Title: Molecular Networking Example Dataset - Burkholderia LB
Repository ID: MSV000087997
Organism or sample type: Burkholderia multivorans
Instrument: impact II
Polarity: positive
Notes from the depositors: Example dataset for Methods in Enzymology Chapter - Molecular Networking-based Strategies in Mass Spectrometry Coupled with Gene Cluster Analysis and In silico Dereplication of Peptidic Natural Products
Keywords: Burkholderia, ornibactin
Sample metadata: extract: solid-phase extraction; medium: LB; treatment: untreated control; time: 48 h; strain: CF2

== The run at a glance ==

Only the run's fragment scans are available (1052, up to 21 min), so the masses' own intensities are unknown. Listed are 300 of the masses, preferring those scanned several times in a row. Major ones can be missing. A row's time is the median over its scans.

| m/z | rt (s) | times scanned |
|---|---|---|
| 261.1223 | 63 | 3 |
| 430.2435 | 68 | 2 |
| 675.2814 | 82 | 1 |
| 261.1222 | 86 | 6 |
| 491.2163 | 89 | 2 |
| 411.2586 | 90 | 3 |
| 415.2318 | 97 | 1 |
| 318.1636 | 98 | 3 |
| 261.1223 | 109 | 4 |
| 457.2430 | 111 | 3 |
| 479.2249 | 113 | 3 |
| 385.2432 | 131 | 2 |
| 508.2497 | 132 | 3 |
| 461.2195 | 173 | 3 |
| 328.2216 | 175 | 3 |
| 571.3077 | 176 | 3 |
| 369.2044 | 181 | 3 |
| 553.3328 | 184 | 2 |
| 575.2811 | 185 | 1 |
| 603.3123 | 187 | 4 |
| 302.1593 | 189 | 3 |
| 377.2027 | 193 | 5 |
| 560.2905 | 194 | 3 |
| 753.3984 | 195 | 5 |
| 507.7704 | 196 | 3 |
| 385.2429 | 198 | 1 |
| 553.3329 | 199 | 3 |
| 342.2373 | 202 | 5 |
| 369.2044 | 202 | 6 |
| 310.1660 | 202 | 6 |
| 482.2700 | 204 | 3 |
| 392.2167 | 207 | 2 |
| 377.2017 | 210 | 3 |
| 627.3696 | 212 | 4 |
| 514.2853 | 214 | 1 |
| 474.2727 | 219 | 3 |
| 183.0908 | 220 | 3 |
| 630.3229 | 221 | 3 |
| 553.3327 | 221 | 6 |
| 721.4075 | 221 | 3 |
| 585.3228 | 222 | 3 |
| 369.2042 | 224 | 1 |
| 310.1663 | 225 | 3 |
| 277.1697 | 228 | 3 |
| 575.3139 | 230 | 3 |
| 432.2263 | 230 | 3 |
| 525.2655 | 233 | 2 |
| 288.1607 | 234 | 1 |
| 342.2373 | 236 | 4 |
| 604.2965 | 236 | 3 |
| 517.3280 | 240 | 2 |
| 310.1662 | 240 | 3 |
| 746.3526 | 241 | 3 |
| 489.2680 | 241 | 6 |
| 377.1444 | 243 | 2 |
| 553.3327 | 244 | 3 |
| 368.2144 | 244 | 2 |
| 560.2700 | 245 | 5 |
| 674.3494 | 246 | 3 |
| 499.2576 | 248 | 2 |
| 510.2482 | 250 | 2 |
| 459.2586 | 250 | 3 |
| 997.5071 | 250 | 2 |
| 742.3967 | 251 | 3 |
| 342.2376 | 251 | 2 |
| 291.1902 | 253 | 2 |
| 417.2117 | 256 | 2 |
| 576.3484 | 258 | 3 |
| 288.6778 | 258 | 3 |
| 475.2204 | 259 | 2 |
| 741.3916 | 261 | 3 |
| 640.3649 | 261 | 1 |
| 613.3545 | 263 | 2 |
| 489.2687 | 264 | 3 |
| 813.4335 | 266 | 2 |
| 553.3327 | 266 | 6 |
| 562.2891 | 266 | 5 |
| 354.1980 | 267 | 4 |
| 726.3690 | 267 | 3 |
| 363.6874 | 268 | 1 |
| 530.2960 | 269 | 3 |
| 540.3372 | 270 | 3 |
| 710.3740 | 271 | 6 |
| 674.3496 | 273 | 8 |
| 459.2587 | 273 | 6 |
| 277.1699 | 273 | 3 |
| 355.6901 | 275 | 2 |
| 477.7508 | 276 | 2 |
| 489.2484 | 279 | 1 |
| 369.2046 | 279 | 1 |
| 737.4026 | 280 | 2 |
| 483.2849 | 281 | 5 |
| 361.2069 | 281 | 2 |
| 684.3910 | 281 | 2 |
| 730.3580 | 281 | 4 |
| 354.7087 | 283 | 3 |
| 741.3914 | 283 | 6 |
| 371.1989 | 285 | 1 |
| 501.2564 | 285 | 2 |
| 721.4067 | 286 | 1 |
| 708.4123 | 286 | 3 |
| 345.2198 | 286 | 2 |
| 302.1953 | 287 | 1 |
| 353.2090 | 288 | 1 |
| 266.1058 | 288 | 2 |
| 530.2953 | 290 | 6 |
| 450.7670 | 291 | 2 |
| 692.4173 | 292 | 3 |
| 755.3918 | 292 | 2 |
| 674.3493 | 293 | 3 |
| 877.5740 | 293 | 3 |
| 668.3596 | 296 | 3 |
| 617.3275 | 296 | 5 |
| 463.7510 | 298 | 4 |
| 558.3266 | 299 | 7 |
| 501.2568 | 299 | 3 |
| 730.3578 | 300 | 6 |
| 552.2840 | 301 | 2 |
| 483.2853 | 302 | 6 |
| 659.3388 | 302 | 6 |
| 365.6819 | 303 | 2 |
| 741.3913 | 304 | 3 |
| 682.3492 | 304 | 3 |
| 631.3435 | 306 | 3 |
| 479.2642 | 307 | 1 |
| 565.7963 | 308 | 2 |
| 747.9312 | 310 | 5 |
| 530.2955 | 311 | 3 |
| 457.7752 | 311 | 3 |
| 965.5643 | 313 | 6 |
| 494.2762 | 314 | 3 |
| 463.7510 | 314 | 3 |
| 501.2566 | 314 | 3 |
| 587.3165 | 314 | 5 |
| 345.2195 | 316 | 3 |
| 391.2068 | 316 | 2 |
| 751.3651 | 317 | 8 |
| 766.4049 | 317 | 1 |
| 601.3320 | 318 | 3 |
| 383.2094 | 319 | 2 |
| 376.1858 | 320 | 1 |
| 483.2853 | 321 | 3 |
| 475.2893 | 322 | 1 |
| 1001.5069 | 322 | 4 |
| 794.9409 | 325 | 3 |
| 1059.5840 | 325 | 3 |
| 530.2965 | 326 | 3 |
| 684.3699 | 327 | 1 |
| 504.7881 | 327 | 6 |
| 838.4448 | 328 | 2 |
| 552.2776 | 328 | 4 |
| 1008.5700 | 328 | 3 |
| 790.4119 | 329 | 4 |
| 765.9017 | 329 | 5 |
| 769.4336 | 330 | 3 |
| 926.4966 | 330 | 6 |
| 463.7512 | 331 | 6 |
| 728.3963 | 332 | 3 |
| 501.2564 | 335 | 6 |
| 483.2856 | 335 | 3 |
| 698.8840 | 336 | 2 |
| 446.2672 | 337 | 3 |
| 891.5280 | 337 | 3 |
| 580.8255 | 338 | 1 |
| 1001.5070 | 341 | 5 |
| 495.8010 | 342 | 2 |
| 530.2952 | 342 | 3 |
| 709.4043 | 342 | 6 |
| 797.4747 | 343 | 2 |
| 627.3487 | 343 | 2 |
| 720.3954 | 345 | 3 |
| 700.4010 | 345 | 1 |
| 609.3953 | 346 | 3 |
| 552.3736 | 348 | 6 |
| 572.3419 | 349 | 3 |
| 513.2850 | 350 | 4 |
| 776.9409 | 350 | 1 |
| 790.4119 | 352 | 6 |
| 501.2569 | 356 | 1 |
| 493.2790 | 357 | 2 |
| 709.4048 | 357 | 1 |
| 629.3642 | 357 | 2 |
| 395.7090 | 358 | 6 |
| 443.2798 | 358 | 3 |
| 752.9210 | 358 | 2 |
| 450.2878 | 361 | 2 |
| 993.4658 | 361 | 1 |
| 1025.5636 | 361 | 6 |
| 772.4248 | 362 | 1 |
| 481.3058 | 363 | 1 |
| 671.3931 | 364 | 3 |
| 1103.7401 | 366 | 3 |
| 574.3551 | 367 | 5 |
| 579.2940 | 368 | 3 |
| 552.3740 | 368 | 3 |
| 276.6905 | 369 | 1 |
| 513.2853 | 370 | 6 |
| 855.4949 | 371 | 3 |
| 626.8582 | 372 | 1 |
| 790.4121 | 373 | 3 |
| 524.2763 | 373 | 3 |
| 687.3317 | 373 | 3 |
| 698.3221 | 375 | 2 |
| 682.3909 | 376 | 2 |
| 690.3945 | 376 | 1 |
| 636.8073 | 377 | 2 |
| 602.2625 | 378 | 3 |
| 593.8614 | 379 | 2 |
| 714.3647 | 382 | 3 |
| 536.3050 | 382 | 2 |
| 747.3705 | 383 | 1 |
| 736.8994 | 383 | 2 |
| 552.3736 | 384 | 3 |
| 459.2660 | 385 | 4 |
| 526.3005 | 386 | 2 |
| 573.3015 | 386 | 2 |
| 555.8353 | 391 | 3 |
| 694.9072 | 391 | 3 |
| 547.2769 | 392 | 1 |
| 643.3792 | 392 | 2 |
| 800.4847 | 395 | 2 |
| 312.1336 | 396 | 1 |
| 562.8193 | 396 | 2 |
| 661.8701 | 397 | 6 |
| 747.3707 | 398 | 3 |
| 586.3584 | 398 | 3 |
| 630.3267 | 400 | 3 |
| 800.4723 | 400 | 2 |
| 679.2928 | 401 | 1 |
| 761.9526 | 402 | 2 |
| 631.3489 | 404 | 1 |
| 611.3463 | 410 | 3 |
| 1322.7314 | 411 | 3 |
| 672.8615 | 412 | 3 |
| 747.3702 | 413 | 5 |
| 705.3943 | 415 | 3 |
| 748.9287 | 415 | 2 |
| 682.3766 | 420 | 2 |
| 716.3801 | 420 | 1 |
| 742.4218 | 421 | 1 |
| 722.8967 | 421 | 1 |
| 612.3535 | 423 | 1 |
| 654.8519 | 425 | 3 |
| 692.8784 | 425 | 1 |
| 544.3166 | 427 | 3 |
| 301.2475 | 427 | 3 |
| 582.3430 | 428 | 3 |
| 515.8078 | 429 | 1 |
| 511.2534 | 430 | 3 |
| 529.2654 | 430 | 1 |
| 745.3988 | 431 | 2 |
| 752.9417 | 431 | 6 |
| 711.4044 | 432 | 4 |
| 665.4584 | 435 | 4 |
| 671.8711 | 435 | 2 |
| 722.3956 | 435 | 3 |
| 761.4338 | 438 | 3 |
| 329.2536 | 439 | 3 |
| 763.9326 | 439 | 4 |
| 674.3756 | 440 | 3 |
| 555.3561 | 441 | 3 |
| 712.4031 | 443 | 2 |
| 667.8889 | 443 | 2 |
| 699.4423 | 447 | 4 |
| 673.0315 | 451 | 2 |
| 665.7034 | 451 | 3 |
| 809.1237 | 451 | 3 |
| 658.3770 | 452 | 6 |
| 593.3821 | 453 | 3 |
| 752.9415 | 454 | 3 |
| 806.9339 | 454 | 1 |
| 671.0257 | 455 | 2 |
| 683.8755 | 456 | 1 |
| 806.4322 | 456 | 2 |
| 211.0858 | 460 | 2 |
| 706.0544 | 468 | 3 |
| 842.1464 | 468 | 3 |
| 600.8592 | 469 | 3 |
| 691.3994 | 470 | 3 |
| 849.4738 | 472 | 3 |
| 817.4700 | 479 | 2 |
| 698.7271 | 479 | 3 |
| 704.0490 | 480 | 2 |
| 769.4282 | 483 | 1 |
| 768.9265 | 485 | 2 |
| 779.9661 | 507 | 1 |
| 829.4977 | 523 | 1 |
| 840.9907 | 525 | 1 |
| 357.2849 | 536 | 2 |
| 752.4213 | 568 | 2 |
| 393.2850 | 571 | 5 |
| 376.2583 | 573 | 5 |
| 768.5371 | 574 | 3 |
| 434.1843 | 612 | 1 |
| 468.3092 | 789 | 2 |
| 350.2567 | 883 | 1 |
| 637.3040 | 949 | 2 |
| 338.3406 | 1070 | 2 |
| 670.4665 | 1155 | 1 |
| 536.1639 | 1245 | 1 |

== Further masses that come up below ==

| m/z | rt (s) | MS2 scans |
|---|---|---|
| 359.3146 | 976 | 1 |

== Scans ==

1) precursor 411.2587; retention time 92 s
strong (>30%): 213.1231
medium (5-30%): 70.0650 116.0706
Likely CC(C)C(N)C(=O)NC(C(=O)N1CCCC1C(=O)N1CCCC1C(=O)O)C(C)C or a close isomer (C20H34N4O5, [M+H]+). Estimated probability 0.75.
Peaks:
70.0650 = C4H8N+
116.0706 = C5H10NO2+
213.1231 = C10H17N2O3+

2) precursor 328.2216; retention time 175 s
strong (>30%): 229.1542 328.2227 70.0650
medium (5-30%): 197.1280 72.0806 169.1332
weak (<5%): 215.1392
Tentatively Diprotin B, CC(C)CC(NC(=O)C1CCCN1C(=O)C(N)C(C)C)C(=O)O or a related isomer (C16H29N3O4, [M+H]+). Estimated probability 0.52. Likely class: Carboxylic acids and derivatives.
Structure candidates for C16H29N3O4 [M+H]+, most likely first:
Diprotin B, CC(C)CC(NC(=O)C1CCCN1C(=O)C(N)C(C)C)C(=O)O, p=0.30
CCC(C)C(NC(=O)C1CCCN1C(=O)C(N)C(C)C)C(=O)O, p=0.11
not listed, p=0.59
Peaks:
70.0650 = C4H8N+
72.0806 = C4H10N+
169.1332 = C9H17N2O+
197.1280 = C10H17N2O2+
215.1392 = C10H19N2O3+
229.1542 = C11H21N2O3+ (C5H9NO lost)
328.2227 = precursor

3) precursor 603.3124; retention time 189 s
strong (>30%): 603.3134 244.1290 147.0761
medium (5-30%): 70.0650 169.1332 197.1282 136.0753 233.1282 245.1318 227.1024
Likely CC(C)C(N)C(=O)N1CCCC1C(=O)NC(Cc1ccc(O)cc1)C(=O)N1CCCC1C(=O)NC(CCC(N)=O)C(=O)O or a close isomer (C29H42N6O8, [M+H]+). Estimated probability 0.79. Likely class: Polypeptides.
Peaks:
70.0650 = C4H8N+
136.0753 = C8H10NO+
147.0761 = C5H11N2O3+
169.1332 = C9H17N2O+
197.1282 = C10H17N2O2+
233.1282 = C13H17N2O2+
244.1290 = C10H18N3O4+
603.3134 = precursor

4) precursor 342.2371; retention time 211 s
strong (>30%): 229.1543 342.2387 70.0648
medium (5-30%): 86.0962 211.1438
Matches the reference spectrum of diprotin A. Formula C17H31N3O4, ion [M+H]+, structure CCC(C)C(N)C(=O)N1CCCC1C(=O)NC(C(=O)O)C(C)CC. Isomers are not excluded. Class: Organic acids and derivatives / Carboxylic acids and derivatives.
Peaks:
70.0648 = C4H8N+
86.0962 = C5H12N+
229.1543 = C11H21N2O3+
342.2387 = precursor

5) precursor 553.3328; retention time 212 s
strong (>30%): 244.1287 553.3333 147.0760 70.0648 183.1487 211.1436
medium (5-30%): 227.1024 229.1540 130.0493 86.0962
Tentatively CC(C)CC(N)C(=O)N1CCCC1C(=O)NC(C(=O)N1CCCC1C(=O)NC(CCC(N)=O)C(=O)O)C(C)C or a related isomer (C26H44N6O7, [M+H]+). Estimated probability 0.55.
Peaks:
70.0648 = C4H8N+
86.0962 = C5H12N+
130.0493 = C5H8NO3+
147.0760 = C5H11N2O3+
229.1540 = C11H21N2O3+
244.1287 = C10H18N3O4+
553.3333 = precursor

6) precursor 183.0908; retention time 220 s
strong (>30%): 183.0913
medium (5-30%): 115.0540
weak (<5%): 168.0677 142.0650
C12H10N2, seen as [M+H]+; assigned to Harman, Cc1nccc2c1[nH]c1ccccc12. Estimated probability 0.92.
Structure candidates for C12H10N2 [M+H]+, most likely first:
Harman, Cc1nccc2c1[nH]c1ccccc12, p=0.92
not listed, p=0.08
Peaks:
115.0540 = C9H7+ (C3H4N2 lost)
142.0650 = C10H8N+ (C2H3N lost)
183.0913 = precursor

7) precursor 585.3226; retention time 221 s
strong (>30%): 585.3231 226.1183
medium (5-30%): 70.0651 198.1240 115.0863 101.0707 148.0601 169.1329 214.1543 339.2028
Tentatively CC(C)CC(NC(=O)C(CCC(N)=O)NC(=O)C1CCCN1C(=O)C(N)C(C)C)C(=O)NC(CCC(=O)O)C(=O)O or a related isomer (C26H44N6O9, [M+H]+). Estimated probability 0.52. Likely class: Polypeptides.
Structure candidates for C26H44N6O9 [M+H]+, most likely first:
CC(C)CC(NC(=O)C(CCC(N)=O)NC(=O)C1CCCN1C(=O)C(N)C(C)C)C(=O)NC(CCC(=O)O)C(=O)O, p=0.11
not listed, p=0.89
Peaks:
70.0651 = C4H8N+
101.0707 = C4H9N2O+
115.0863 = C5H11N2O+
169.1329 = C9H17N2O+
198.1240 = C9H16N3O2+
214.1543 = C10H20N3O2+
226.1183 = C10H16N3O3+
585.3231 = precursor

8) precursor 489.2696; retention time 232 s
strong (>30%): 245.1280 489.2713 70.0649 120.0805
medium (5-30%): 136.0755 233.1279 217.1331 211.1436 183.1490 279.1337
Tentatively CC(C)CC(N)C(=O)N1CCCC1C(=O)NC(Cc1ccc(O)cc1)C(=O)N1CCCC1C(=O)O or a related isomer (C25H36N4O6, [M+H]+). Estimated probability 0.52.
Structure candidates for C25H36N4O6 [M+H]+, most likely first:
CC(C)CC(N)C(=O)N1CCCC1C(=O)NC(Cc1ccc(O)cc1)C(=O)N1CCCC1C(=O)O, p=0.20
CCC(C)C(N)C(=O)N1CCCC1C(=O)NC(Cc1ccc(O)cc1)C(=O)N1CCCC1C(=O)O (in silico), p=0.03
not listed, p=0.77
Peaks:
70.0649 = C4H8N+
120.0805 = C8H10N+
136.0755 = C8H10NO+
217.1331 = C13H17N2O+
233.1279 = C13H17N2O2+
245.1280 = C14H17N2O2+
279.1337 = C14H19N2O4+
489.2713 = precursor

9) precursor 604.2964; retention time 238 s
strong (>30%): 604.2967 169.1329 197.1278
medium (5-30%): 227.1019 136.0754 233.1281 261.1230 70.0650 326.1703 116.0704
Likely beta-casochemotide-1, CC(C)C(NC(=O)C1CCCN1C(=O)C(N)Cc1ccc(O)cc1)C(=O)NC(CCC(=O)O)C(=O)N1CCCC1C(=O)O or a close isomer (C29H41N5O9, [M+H]+). Estimated probability 0.77. Likely class: Polypeptides.
Peaks:
70.0650 = C4H8N+
116.0704 = C5H10NO2+
136.0754 = C8H10NO+
169.1329 = C9H17N2O+
197.1278 = C10H17N2O2+
227.1019 = C10H15N2O4+
233.1281 = C13H17N2O2+
261.1230 = C14H17N2O3+
326.1703 = C15H24N3O5+
604.2967 = precursor

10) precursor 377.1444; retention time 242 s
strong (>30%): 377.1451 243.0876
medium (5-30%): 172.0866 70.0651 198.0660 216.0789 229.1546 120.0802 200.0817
Formula C17H20N4O6, ion [M+H]+. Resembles Riboflavin (Cc1cc2nc3c(=O)[nH]c(=O)nc-3n(CC(O)C(O)C(O)CO)c2cc1C) but not peak for peak; possibly an isomer. Class: Pteridines and derivatives.
Peaks:
172.0866 = C10H10N3+
198.0660 = C11H8N3O+
200.0817 = C11H10N3O+
377.1451 = precursor

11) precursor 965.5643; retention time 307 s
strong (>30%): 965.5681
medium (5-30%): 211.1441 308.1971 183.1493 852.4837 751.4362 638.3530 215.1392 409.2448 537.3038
Tentatively CCC(C)C(N)C(=O)N1CCCC1C(=O)N1CCCC1C(=O)NC(CC(C)C)C(=O)NC(C(=O)NC(CCC(N)=O)C(=O)NC(C(=O)N1CCCC1C(=O)NC(C(=O)O)C(C)C)C(C)O)C(C)O or a related isomer (C45H76N10O13, [M+H]+). Estimated probability 0.51. Likely class: Polypeptides.
Peaks:
215.1392 = C10H19N2O3+
965.5681 = precursor

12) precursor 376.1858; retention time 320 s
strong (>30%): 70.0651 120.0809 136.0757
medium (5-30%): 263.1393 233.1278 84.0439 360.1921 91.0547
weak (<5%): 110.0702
Tentatively Pro-Tyr-Pro, O=C(NC(Cc1ccc(O)cc1)C(=O)N1CCCC1C(=O)O)C1CCCN1 or a related isomer (C19H25N3O5, [M+H]+). Estimated probability 0.50.
Structure candidates for C19H25N3O5 [M+H]+, most likely first:
Pro-Tyr-Pro, O=C(NC(Cc1ccc(O)cc1)C(=O)N1CCCC1C(=O)O)C1CCCN1, p=0.24
not listed, p=0.76
Peaks:
70.0651 = C4H8N+
84.0439 = C4H6NO+
91.0547 = C7H7+
110.0702 = C5H8N3+
120.0809 = C8H10N+
136.0757 = C8H10NO+
233.1278 = C13H17N2O2+
263.1393 = C14H19N2O3+

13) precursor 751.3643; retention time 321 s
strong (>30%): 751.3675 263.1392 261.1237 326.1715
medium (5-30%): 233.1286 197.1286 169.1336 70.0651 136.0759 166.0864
Elutes with scan 12, and the two masses fit one molecule, C19H25N3O5, as [M+H]+ there and [2M+H]+ here. From this scan alone: Likely CC(C)C(NC(=O)C1CCCN1C(=O)C(N)Cc1ccc(O)cc1)C(=O)NC(CCC(=O)O)C(=O)N1CCCC1C(=O)NC(Cc1ccccc1)C(=O)O or a close isomer (C38H50N6O10, [M+H]+). Estimated probability 0.71.
Peaks:
70.0651 = C4H8N+
136.0759 = C8H10NO+
166.0864 = C9H12NO2+
169.1336 = C9H17N2O+
197.1286 = C10H17N2O2+
233.1286 = C13H17N2O2+
261.1237 = C14H17N2O3+
263.1392 = C14H19N2O3+
751.3675 = precursor

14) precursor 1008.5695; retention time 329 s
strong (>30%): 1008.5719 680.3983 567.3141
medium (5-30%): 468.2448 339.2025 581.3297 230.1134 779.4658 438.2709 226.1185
Tentatively CCC(C)C(NC(=O)C(CCC(=O)O)NC(=O)C(CC(C)C)NC(=O)C(CCC(N)=O)NC(=O)C1CCCN1C(=O)C(N)C(C)C)C(=O)NC(C(=O)N1CCCC1C(=O)NC(CC(N)=O)C(=O)O)C(C)C or a related isomer (C46H77N11O14, [M+H]+). Estimated probability 0.51.
Structure candidates for C46H77N11O14 [M+H]+, most likely first:
CCC(C)C(NC(=O)C(CCC(=O)O)NC(=O)C(CC(C)C)NC(=O)C(CCC(N)=O)NC(=O)C1CCCN1C(=O)C(N)C(C)C)C(=O)NC(C(=O)N1CCCC1C(=O)NC(CC(N)=O)C(=O)O)C(C)C, p=0.26
not listed, p=0.74
Peaks:
226.1185 = C10H16N3O3+
1008.5719 = precursor

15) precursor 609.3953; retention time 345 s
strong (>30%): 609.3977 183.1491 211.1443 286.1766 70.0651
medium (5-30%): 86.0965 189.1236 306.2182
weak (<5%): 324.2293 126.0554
Tentatively CCC(C)C(N)C(=O)NC(CC(C)C)C(=O)N1CCCC1C(=O)NC(C(=O)N1CCCC1C(=O)NC(C)C(=O)O)C(C)C or a related isomer (C30H52N6O7, [M+H]+). Estimated probability 0.50. Likely class: Polypeptides.
Peaks:
70.0651 = C4H8N+
86.0965 = C5H12N+
126.0554 = C6H8NO2+
189.1236 = C8H17N2O3+
286.1766 = C13H24N3O4+
609.3977 = precursor

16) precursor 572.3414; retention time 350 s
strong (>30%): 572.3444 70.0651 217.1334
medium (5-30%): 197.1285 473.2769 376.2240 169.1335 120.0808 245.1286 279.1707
Tentatively CC(C)CC(NC(=O)C(Cc1ccccc1)NC(=O)C1CCCN1C(=O)C1CCCN1C(=O)C(N)C(C)C)C(=O)O or a related isomer (C30H45N5O6, [M+H]+). Estimated probability 0.62. Likely class: Polypeptides.
Peaks:
70.0651 = C4H8N+
120.0808 = C8H10N+
169.1335 = C9H17N2O+
197.1285 = C10H17N2O2+
217.1334 = C13H17N2O+
245.1286 = C14H17N2O2+
279.1707 = C15H23N2O3+
473.2769 = C25H37N4O5+ (C5H9NO lost)
572.3444 = precursor

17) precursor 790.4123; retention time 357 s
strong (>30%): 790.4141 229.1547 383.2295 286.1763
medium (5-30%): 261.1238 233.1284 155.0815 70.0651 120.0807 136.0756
Likely CCC(C)C(NC(=O)C1CCCN1C(=O)CNC(=O)C1CCCN1C(=O)C(Cc1ccccc1)NC(=O)C1CCCN1C(=O)C(N)Cc1ccc(O)cc1)C(=O)O or a close isomer (C41H55N7O9, [M+H]+). Estimated probability 0.73.
Peaks:
70.0651 = C4H8N+
120.0807 = C8H10N+
136.0756 = C8H10NO+
155.0815 = C7H11N2O2+
229.1547 = C11H21N2O3+
233.1284 = C13H17N2O2+
261.1238 = C14H17N2O3+
790.4141 = precursor

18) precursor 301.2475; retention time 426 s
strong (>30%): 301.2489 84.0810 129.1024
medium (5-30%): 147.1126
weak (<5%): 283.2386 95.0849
[M+H]+ of C16H32N2O3. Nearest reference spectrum Lys-C10:0, CCCCCCCCCC(=O)NC(CCCCN)C(=O)O; the fit is partial, so an isomer is as likely. The isomer C10:0 N-Acyl Lysine (CCCCCCCCCC(=O)NCCCCC(N)C(=O)O) fits about as well.
Peaks:
84.0810 = C5H10N+
95.0849 = C7H11+
129.1024 = C6H13N2O+
147.1126 = C6H15N2O2+
283.2386 = C16H31N2O2+ (H2O lost)
301.2489 = precursor

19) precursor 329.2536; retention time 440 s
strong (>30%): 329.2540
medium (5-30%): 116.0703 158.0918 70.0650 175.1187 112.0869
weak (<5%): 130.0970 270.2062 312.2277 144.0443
Level 3: C16H32N4O3 | [M+H]+ | C10:0 N-Acyl Arginine or isomer | CCCCCCCCCC(=O)NC(CCCN=C(N)N)C(=O)O.
Peaks:
70.0650 = C4H8N+
112.0869 = C5H10N3+
116.0703 = C5H10NO2+
130.0970 = C5H12N3O+
158.0918 = C6H12N3O2+
175.1187 = C6H15N4O2+
270.2062 = C15H28NO3+ (CH5N3 lost)
312.2277 = C16H30N3O3+ (NH3 lost)
329.2540 = precursor

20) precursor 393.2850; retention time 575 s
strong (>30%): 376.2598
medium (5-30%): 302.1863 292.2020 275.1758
[M+NH4]+ of C21H33N3O3; best candidate, uncertain: CC(C)(C)C(=O)Nc1cc(NC(=O)C(C)(C)C)cc(NC(=O)C(C)(C)C)c1. Estimated probability 0.65.
Structure candidates for C21H33N3O3 [M+NH4]+, most likely first:
CC(C)(C)C(=O)Nc1cc(NC(=O)C(C)(C)C)cc(NC(=O)C(C)(C)C)c1, p=0.65
not listed, p=0.35
Peaks:
275.1758 = C16H23N2O2+
292.2020 = C16H26N3O2+
376.2598 = C21H34N3O3+ (NH3 lost)

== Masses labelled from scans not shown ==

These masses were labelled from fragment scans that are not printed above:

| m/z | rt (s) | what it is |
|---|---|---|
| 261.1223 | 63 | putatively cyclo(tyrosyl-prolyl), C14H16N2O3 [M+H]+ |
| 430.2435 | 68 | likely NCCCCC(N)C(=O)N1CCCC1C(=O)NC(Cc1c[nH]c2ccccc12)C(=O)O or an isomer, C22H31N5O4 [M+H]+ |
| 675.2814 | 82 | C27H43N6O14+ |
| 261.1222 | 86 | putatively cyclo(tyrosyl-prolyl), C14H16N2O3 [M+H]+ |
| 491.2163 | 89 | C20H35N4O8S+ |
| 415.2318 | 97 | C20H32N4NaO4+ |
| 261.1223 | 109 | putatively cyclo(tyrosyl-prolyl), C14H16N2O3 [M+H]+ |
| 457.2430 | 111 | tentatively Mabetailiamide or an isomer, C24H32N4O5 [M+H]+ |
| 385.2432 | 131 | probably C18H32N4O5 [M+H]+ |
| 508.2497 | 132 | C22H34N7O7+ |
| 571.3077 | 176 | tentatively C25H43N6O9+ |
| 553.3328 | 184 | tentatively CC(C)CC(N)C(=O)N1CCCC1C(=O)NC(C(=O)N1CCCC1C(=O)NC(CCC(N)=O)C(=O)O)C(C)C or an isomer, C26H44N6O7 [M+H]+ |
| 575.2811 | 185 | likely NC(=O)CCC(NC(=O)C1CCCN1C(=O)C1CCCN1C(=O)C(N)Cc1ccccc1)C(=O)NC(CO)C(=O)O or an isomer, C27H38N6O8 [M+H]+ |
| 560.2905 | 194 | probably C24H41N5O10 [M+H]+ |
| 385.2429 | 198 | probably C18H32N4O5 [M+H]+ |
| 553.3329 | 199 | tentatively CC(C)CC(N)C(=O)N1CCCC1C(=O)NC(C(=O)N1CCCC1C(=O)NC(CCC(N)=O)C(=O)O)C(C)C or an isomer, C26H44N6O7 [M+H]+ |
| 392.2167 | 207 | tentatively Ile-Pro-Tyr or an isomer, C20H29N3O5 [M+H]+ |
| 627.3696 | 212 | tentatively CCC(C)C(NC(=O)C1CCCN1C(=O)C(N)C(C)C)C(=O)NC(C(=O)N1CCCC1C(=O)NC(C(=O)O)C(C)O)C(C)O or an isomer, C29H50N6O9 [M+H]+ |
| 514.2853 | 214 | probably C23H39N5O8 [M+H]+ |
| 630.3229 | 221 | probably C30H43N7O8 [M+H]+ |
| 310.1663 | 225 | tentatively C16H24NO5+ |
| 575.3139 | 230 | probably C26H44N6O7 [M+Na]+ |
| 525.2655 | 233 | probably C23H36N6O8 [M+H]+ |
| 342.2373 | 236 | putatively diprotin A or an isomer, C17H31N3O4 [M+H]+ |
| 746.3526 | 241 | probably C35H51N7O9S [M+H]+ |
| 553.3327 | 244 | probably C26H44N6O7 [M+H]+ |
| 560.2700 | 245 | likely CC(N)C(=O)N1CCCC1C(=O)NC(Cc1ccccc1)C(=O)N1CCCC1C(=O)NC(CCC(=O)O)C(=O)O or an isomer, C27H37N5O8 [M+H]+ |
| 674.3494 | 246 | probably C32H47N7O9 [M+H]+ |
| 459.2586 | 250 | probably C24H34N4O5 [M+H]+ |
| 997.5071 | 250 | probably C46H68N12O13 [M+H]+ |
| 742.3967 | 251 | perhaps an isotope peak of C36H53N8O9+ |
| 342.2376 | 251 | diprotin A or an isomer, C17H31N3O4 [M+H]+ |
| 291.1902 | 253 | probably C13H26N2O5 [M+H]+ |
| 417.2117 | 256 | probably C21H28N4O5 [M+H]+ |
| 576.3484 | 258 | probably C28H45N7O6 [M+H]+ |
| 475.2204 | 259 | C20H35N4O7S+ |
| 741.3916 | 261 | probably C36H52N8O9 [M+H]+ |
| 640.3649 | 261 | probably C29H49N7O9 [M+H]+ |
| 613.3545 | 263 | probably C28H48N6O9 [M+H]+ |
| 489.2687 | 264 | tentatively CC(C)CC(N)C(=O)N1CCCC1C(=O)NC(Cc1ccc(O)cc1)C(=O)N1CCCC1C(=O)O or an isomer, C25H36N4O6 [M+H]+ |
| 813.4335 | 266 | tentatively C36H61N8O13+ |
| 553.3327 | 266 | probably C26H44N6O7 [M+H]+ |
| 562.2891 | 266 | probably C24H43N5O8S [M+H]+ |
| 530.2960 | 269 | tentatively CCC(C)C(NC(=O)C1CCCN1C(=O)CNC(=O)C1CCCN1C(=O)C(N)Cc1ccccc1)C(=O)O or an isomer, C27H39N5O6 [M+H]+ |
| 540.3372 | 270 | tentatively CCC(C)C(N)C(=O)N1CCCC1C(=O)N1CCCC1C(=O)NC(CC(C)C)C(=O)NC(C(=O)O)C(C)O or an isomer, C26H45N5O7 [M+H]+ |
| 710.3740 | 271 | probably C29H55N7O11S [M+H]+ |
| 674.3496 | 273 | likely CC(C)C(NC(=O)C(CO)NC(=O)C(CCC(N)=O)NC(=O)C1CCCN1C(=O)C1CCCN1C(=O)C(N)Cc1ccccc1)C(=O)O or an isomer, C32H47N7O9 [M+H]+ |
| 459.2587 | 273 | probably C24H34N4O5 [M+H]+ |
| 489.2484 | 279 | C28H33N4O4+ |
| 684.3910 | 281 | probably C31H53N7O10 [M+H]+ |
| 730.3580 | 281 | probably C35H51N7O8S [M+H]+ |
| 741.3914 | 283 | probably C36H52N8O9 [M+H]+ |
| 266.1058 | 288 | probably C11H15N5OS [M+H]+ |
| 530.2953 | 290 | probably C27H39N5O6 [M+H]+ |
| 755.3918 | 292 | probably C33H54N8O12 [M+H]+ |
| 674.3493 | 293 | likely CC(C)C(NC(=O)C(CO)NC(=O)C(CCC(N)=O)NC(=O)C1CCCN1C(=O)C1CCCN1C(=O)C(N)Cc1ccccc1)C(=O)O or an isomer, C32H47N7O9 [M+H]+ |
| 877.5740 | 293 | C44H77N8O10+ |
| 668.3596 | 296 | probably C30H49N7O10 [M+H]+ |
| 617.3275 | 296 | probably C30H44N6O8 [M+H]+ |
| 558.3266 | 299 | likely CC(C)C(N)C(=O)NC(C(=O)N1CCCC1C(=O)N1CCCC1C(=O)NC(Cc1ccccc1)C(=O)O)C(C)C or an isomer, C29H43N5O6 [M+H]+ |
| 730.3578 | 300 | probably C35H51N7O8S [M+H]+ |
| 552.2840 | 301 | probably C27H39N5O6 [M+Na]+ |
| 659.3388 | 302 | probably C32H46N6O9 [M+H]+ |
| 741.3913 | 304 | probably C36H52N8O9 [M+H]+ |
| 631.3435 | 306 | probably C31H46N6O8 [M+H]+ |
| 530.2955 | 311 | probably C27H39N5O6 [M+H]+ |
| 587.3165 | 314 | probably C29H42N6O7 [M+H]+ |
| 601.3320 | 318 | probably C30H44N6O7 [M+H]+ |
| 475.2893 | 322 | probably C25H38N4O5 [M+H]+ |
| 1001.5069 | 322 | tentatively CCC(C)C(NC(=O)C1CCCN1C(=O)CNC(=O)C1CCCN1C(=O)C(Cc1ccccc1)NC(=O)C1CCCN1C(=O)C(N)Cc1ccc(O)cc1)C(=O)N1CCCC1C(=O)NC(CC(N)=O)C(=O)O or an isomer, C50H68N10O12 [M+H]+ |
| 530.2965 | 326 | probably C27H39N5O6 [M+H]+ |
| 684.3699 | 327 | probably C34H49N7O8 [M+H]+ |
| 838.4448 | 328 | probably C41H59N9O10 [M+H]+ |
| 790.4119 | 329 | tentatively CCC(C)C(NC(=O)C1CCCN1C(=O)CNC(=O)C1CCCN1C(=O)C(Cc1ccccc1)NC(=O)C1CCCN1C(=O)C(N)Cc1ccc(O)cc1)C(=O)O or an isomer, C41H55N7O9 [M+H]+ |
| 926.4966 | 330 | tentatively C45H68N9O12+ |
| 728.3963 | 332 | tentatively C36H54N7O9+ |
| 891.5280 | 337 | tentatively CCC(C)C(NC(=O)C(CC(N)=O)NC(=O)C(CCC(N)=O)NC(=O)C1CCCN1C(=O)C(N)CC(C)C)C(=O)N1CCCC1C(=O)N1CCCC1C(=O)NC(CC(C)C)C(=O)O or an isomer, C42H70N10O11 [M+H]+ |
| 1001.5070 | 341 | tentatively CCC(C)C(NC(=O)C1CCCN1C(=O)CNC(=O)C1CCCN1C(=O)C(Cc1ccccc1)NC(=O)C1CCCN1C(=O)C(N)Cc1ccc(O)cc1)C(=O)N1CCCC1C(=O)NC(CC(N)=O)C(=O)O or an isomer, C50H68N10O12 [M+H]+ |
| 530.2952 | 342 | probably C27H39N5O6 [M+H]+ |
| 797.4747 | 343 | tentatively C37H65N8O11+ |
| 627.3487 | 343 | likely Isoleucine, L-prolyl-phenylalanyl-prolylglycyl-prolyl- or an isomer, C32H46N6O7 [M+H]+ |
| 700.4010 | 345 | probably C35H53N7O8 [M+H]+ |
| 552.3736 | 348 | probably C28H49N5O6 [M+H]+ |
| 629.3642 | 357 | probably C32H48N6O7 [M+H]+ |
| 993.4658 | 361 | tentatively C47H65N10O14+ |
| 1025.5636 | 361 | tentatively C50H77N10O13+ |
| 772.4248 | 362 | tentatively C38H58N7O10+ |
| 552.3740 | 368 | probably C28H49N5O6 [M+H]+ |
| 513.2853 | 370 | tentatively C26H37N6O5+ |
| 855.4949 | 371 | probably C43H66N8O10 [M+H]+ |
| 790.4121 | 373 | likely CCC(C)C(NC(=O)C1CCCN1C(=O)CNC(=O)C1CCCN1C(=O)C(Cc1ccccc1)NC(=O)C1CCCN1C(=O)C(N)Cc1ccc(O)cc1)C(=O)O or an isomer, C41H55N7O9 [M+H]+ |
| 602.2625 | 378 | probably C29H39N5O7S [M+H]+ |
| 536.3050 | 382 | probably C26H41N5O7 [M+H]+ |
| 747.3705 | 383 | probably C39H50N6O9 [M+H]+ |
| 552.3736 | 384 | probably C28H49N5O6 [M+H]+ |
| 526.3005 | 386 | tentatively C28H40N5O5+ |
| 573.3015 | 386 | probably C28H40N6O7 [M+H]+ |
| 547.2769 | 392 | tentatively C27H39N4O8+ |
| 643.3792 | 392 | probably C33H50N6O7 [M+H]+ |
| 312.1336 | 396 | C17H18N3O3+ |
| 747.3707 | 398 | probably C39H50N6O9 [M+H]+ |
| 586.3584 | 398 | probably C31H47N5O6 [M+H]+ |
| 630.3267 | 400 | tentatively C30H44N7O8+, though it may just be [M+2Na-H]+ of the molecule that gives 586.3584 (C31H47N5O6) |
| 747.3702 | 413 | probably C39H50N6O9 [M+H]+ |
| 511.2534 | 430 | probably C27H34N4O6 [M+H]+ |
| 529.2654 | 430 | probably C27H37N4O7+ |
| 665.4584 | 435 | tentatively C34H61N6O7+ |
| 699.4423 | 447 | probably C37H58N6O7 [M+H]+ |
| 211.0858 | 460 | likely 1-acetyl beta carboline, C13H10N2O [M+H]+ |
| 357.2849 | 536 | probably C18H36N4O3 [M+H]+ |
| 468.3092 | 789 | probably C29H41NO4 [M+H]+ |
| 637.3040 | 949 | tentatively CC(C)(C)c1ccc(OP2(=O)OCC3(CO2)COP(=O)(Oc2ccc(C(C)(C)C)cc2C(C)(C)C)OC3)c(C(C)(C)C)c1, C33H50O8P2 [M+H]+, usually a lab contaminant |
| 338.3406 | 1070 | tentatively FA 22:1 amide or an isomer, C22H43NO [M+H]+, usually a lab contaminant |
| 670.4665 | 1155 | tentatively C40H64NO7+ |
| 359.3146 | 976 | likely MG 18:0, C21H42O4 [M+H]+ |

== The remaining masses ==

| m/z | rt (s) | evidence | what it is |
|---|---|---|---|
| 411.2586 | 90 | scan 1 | likely CC(C)C(N)C(=O)NC(C(=O)N1CCCC1C(=O)N1CCCC1C(=O)O)C(C)C or an isomer, C20H34N4O5 [M+H]+ |
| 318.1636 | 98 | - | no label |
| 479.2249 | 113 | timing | probably [M+Na]+ of the molecule that gives 457.2430 (tentatively Mabetailiamide or an isomer) |
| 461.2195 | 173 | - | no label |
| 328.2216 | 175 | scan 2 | tentatively Diprotin B or an isomer, C16H29N3O4 [M+H]+ |
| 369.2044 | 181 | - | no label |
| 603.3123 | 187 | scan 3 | likely CC(C)C(N)C(=O)N1CCCC1C(=O)NC(Cc1ccc(O)cc1)C(=O)N1CCCC1C(=O)NC(CCC(N)=O)C(=O)O or an isomer, C29H42N6O8 [M+H]+ |
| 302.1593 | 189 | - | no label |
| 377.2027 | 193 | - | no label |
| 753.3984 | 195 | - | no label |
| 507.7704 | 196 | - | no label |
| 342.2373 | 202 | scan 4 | putatively diprotin A or an isomer, C17H31N3O4 [M+H]+ |
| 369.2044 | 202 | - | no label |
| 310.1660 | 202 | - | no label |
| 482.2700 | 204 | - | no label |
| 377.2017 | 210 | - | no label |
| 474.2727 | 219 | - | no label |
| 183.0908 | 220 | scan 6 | Harman, C12H10N2 [M+H]+ |
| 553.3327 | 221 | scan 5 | tentatively CC(C)CC(N)C(=O)N1CCCC1C(=O)NC(C(=O)N1CCCC1C(=O)NC(CCC(N)=O)C(=O)O)C(C)C or an isomer, C26H44N6O7 [M+H]+ |
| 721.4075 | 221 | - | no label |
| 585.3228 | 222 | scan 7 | tentatively CC(C)CC(NC(=O)C(CCC(N)=O)NC(=O)C1CCCN1C(=O)C(N)C(C)C)C(=O)NC(CCC(=O)O)C(=O)O or an isomer, C26H44N6O9 [M+H]+ |
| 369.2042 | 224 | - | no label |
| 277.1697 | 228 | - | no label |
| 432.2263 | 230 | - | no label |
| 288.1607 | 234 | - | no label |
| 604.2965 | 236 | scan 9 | likely beta-casochemotide-1 or an isomer, C29H41N5O9 [M+H]+ |
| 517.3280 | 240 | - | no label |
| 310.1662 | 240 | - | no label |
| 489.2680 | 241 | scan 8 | tentatively CC(C)CC(N)C(=O)N1CCCC1C(=O)NC(Cc1ccc(O)cc1)C(=O)N1CCCC1C(=O)O or an isomer, C25H36N4O6 [M+H]+ |
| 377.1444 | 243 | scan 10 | tentatively Riboflavin or an isomer, C17H20N4O6 [M+H]+ |
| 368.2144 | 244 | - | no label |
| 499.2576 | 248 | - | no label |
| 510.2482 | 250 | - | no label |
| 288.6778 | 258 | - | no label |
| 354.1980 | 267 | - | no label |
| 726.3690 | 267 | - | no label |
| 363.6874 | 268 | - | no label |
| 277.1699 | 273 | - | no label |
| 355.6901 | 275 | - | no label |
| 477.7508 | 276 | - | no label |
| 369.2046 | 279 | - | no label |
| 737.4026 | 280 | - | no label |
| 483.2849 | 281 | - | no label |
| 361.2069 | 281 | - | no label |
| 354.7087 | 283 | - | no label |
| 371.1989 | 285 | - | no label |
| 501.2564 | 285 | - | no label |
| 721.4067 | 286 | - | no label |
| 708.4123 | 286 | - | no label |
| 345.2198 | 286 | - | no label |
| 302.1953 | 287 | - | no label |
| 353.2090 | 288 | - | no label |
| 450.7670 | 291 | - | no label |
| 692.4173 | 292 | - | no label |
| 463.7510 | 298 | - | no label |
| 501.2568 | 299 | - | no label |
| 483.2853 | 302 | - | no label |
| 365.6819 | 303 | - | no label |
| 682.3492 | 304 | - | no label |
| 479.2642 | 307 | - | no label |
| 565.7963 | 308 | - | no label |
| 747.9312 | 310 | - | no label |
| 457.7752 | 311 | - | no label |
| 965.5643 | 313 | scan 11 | tentatively CCC(C)C(N)C(=O)N1CCCC1C(=O)N1CCCC1C(=O)NC(CC(C)C)C(=O)NC(C(=O)NC(CCC(N)=O)C(=O)NC(C(=O)N1CCCC1C(=O)NC(C(=O)O)C(C)C)C(C)O)C(C)O or an isomer, C45H76N10O13 [M+H]+ |
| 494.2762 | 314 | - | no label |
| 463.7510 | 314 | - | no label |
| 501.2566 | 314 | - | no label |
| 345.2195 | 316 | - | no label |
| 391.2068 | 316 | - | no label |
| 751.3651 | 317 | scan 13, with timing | likely CC(C)C(NC(=O)C1CCCN1C(=O)C(N)Cc1ccc(O)cc1)C(=O)NC(CCC(=O)O)C(=O)N1CCCC1C(=O)NC(Cc1ccccc1)C(=O)O or an isomer, C38H50N6O10 [M+H]+, though it may just be [2M+H]+ of the molecule that gives 376.1858 (tentatively Pro-Tyr-Pro or an isomer) |
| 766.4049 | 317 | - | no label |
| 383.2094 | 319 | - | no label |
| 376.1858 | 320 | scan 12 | tentatively Pro-Tyr-Pro or an isomer, C19H25N3O5 [M+H]+ |
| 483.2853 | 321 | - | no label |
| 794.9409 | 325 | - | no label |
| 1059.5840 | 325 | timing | probably [2M+H]+ of the molecule that gives 530.2965 (C27H39N5O6) |
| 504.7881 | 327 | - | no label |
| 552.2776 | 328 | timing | probably [M+Na]+ of the molecule that gives 530.2965 (C27H39N5O6) |
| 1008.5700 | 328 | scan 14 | tentatively CCC(C)C(NC(=O)C(CCC(=O)O)NC(=O)C(CC(C)C)NC(=O)C(CCC(N)=O)NC(=O)C1CCCN1C(=O)C(N)C(C)C)C(=O)NC(C(=O)N1CCCC1C(=O)NC(CC(N)=O)C(=O)O)C(C)C or an isomer, C46H77N11O14 [M+H]+ |
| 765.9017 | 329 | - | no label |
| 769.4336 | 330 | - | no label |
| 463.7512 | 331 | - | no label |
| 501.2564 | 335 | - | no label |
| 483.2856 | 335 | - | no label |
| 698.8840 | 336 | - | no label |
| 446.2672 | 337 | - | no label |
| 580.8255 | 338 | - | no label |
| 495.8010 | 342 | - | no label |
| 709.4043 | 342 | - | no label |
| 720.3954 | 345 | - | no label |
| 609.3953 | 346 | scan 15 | tentatively CCC(C)C(N)C(=O)NC(CC(C)C)C(=O)N1CCCC1C(=O)NC(C(=O)N1CCCC1C(=O)NC(C)C(=O)O)C(C)C or an isomer, C30H52N6O7 [M+H]+ |
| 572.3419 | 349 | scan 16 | tentatively CC(C)CC(NC(=O)C(Cc1ccccc1)NC(=O)C1CCCN1C(=O)C1CCCN1C(=O)C(N)C(C)C)C(=O)O or an isomer, C30H45N5O6 [M+H]+ |
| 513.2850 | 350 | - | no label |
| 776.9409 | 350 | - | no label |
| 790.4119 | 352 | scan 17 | likely CCC(C)C(NC(=O)C1CCCN1C(=O)CNC(=O)C1CCCN1C(=O)C(Cc1ccccc1)NC(=O)C1CCCN1C(=O)C(N)Cc1ccc(O)cc1)C(=O)O or an isomer, C41H55N7O9 [M+H]+ |
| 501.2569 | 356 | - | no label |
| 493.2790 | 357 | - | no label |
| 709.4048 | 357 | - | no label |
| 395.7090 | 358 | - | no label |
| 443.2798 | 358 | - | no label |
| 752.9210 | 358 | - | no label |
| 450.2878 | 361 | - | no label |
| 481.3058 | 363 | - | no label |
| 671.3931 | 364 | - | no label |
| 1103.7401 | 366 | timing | probably [2M+H]+ of the molecule that gives 552.3740 (C28H49N5O6) |
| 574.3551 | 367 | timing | probably [M+Na]+ of the molecule that gives 552.3740 (C28H49N5O6) |
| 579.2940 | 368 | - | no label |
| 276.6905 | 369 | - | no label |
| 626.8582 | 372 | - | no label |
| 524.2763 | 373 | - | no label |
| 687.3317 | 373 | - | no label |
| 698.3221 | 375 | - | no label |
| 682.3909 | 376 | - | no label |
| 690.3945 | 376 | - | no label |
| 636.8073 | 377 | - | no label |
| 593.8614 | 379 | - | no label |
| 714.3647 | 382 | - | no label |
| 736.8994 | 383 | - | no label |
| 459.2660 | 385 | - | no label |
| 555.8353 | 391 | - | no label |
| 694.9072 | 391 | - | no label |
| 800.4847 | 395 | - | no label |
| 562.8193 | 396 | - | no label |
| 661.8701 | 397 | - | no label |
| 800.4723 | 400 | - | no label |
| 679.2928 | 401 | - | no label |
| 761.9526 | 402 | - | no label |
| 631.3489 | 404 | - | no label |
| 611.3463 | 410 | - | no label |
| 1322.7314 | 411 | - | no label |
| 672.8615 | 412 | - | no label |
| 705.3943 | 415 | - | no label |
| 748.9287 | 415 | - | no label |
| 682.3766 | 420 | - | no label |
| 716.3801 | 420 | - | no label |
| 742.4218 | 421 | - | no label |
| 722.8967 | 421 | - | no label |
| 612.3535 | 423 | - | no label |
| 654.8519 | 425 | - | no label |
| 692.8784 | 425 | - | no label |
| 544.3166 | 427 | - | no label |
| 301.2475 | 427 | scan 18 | tentatively Lys-C10:0 or an isomer, C16H32N2O3 [M+H]+ |
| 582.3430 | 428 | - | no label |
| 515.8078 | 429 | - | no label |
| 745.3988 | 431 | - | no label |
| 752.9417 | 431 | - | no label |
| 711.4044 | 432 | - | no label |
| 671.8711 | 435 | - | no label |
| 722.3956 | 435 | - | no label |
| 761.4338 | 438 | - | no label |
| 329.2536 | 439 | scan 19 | tentatively C10:0 N-Acyl Arginine or an isomer, C16H32N4O3 [M+H]+ |
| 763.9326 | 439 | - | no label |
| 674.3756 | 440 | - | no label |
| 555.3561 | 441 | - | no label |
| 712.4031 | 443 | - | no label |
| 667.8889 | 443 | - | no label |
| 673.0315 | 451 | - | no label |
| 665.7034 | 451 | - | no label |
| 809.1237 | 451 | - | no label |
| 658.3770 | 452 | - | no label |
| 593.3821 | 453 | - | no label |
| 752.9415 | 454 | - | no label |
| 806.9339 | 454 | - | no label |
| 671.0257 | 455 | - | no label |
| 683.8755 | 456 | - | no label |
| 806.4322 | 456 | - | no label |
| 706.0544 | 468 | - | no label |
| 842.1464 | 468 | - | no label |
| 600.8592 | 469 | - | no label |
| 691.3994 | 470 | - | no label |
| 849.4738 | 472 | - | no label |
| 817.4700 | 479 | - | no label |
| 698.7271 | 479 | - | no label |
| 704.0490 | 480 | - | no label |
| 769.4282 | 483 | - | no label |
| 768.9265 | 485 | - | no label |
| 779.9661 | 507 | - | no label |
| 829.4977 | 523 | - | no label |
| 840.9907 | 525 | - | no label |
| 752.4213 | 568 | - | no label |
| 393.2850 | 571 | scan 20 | tentatively CC(C)(C)C(=O)Nc1cc(NC(=O)C(C)(C)C)cc(NC(=O)C(C)(C)C)c1, C21H33N3O3 [M+NH4]+, usually a lab contaminant |
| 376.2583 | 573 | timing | probably [M+H]+ of the molecule that gives 393.2850 (C21H33N3O3), usually a lab contaminant |
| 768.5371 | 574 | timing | probably [2M+NH4]+ of the molecule that gives 393.2850 (C21H33N3O3), usually a lab contaminant |
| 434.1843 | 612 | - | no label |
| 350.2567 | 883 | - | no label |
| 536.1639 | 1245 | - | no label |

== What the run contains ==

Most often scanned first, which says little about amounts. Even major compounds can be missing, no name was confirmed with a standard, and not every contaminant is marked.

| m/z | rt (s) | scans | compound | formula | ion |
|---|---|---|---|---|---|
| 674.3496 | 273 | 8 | likely CC(C)C(NC(=O)C(CO)NC(=O)C(CCC(N)=O)NC(=O)C1CCCN1C(=O)C1CCCN1C(=O)C(N)Cc1ccccc1)C(=O)O or an isomer | C32H47N7O9 | [M+H]+ |
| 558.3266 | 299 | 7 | likely CC(C)C(N)C(=O)NC(C(=O)N1CCCC1C(=O)N1CCCC1C(=O)NC(Cc1ccccc1)C(=O)O)C(C)C or an isomer | C29H43N5O6 | [M+H]+ |
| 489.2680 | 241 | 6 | tentatively CC(C)CC(N)C(=O)N1CCCC1C(=O)NC(Cc1ccc(O)cc1)C(=O)N1CCCC1C(=O)O or an isomer | C25H36N4O6 | [M+H]+ |
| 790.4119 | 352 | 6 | likely CCC(C)C(NC(=O)C1CCCN1C(=O)CNC(=O)C1CCCN1C(=O)C(Cc1ccccc1)NC(=O)C1CCCN1C(=O)C(N)Cc1ccc(O)cc1)C(=O)O or an isomer | C41H55N7O9 | [M+H]+ |
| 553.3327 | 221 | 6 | tentatively CC(C)CC(N)C(=O)N1CCCC1C(=O)NC(C(=O)N1CCCC1C(=O)NC(CCC(N)=O)C(=O)O)C(C)C or an isomer | C26H44N6O7 | [M+H]+ |
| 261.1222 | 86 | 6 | putatively cyclo(tyrosyl-prolyl) | C14H16N2O3 | [M+H]+ |
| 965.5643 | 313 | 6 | tentatively CCC(C)C(N)C(=O)N1CCCC1C(=O)N1CCCC1C(=O)NC(CC(C)C)C(=O)NC(C(=O)NC(CCC(N)=O)C(=O)NC(C(=O)N1CCCC1C(=O)NC(C(=O)O)C(C)C)C(C)O)C(C)O or an isomer | C45H76N10O13 | [M+H]+ |
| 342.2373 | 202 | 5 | putatively diprotin A or an isomer | C17H31N3O4 | [M+H]+ |
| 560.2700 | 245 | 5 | likely CC(N)C(=O)N1CCCC1C(=O)NC(Cc1ccccc1)C(=O)N1CCCC1C(=O)NC(CCC(=O)O)C(=O)O or an isomer | C27H37N5O8 | [M+H]+ |
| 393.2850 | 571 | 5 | tentatively CC(C)(C)C(=O)Nc1cc(NC(=O)C(C)(C)C)cc(NC(=O)C(C)(C)C)c1, usually a lab contaminant | C21H33N3O3 | [M+NH4]+ |
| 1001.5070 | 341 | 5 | tentatively CCC(C)C(NC(=O)C1CCCN1C(=O)CNC(=O)C1CCCN1C(=O)C(Cc1ccccc1)NC(=O)C1CCCN1C(=O)C(N)Cc1ccc(O)cc1)C(=O)N1CCCC1C(=O)NC(CC(N)=O)C(=O)O or an isomer | C50H68N10O12 | [M+H]+ |
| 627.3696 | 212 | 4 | tentatively CCC(C)C(NC(=O)C1CCCN1C(=O)C(N)C(C)C)C(=O)NC(C(=O)N1CCCC1C(=O)NC(C(=O)O)C(C)O)C(C)O or an isomer | C29H50N6O9 | [M+H]+ |
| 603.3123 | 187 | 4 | likely CC(C)C(N)C(=O)N1CCCC1C(=O)NC(Cc1ccc(O)cc1)C(=O)N1CCCC1C(=O)NC(CCC(N)=O)C(=O)O or an isomer | C29H42N6O8 | [M+H]+ |
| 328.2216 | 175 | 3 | tentatively Diprotin B or an isomer | C16H29N3O4 | [M+H]+ |
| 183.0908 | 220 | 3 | Harman | C12H10N2 | [M+H]+ |
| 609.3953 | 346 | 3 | tentatively CCC(C)C(N)C(=O)NC(CC(C)C)C(=O)N1CCCC1C(=O)NC(C(=O)N1CCCC1C(=O)NC(C)C(=O)O)C(C)C or an isomer | C30H52N6O7 | [M+H]+ |
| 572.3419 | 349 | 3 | tentatively CC(C)CC(NC(=O)C(Cc1ccccc1)NC(=O)C1CCCN1C(=O)C1CCCN1C(=O)C(N)C(C)C)C(=O)O or an isomer | C30H45N5O6 | [M+H]+ |
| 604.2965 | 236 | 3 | likely beta-casochemotide-1 or an isomer | C29H41N5O9 | [M+H]+ |
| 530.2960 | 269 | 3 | tentatively CCC(C)C(NC(=O)C1CCCN1C(=O)CNC(=O)C1CCCN1C(=O)C(N)Cc1ccccc1)C(=O)O or an isomer | C27H39N5O6 | [M+H]+ |
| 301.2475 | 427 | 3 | tentatively Lys-C10:0 or an isomer | C16H32N2O3 | [M+H]+ |
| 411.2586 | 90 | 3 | likely CC(C)C(N)C(=O)NC(C(=O)N1CCCC1C(=O)N1CCCC1C(=O)O)C(C)C or an isomer | C20H34N4O5 | [M+H]+ |
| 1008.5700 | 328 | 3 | tentatively CCC(C)C(NC(=O)C(CCC(=O)O)NC(=O)C(CC(C)C)NC(=O)C(CCC(N)=O)NC(=O)C1CCCN1C(=O)C(N)C(C)C)C(=O)NC(C(=O)N1CCCC1C(=O)NC(CC(N)=O)C(=O)O)C(C)C or an isomer | C46H77N11O14 | [M+H]+ |
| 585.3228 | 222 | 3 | tentatively CC(C)CC(NC(=O)C(CCC(N)=O)NC(=O)C1CCCN1C(=O)C(N)C(C)C)C(=O)NC(CCC(=O)O)C(=O)O or an isomer | C26H44N6O9 | [M+H]+ |
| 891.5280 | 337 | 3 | tentatively CCC(C)C(NC(=O)C(CC(N)=O)NC(=O)C(CCC(N)=O)NC(=O)C1CCCN1C(=O)C(N)CC(C)C)C(=O)N1CCCC1C(=O)N1CCCC1C(=O)NC(CC(C)C)C(=O)O or an isomer | C42H70N10O11 | [M+H]+ |
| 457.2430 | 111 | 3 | tentatively Mabetailiamide or an isomer | C24H32N4O5 | [M+H]+ |
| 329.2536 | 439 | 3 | tentatively C10:0 N-Acyl Arginine or an isomer | C16H32N4O3 | [M+H]+ |
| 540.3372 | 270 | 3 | tentatively CCC(C)C(N)C(=O)N1CCCC1C(=O)N1CCCC1C(=O)NC(CC(C)C)C(=O)NC(C(=O)O)C(C)O or an isomer | C26H45N5O7 | [M+H]+ |
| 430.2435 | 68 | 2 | likely NCCCCC(N)C(=O)N1CCCC1C(=O)NC(Cc1c[nH]c2ccccc12)C(=O)O or an isomer | C22H31N5O4 | [M+H]+ |
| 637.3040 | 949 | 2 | tentatively CC(C)(C)c1ccc(OP2(=O)OCC3(CO2)COP(=O)(Oc2ccc(C(C)(C)C)cc2C(C)(C)C)OC3)c(C(C)(C)C)c1, usually a lab contaminant | C33H50O8P2 | [M+H]+ |
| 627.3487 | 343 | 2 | likely Isoleucine, L-prolyl-phenylalanyl-prolylglycyl-prolyl- or an isomer | C32H46N6O7 | [M+H]+ |
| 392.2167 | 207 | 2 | tentatively Ile-Pro-Tyr or an isomer | C20H29N3O5 | [M+H]+ |
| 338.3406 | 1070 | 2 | tentatively FA 22:1 amide or an isomer, usually a lab contaminant | C22H43NO | [M+H]+ |
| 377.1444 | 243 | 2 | tentatively Riboflavin or an isomer | C17H20N4O6 | [M+H]+ |
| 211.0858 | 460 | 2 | likely 1-acetyl beta carboline | C13H10N2O | [M+H]+ |
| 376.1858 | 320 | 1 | tentatively Pro-Tyr-Pro or an isomer | C19H25N3O5 | [M+H]+ |
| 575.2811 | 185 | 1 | likely NC(=O)CCC(NC(=O)C1CCCN1C(=O)C1CCCN1C(=O)C(N)Cc1ccccc1)C(=O)NC(CO)C(=O)O or an isomer | C27H38N6O8 | [M+H]+ |
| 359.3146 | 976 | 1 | likely MG 18:0 | C21H42O4 | [M+H]+ |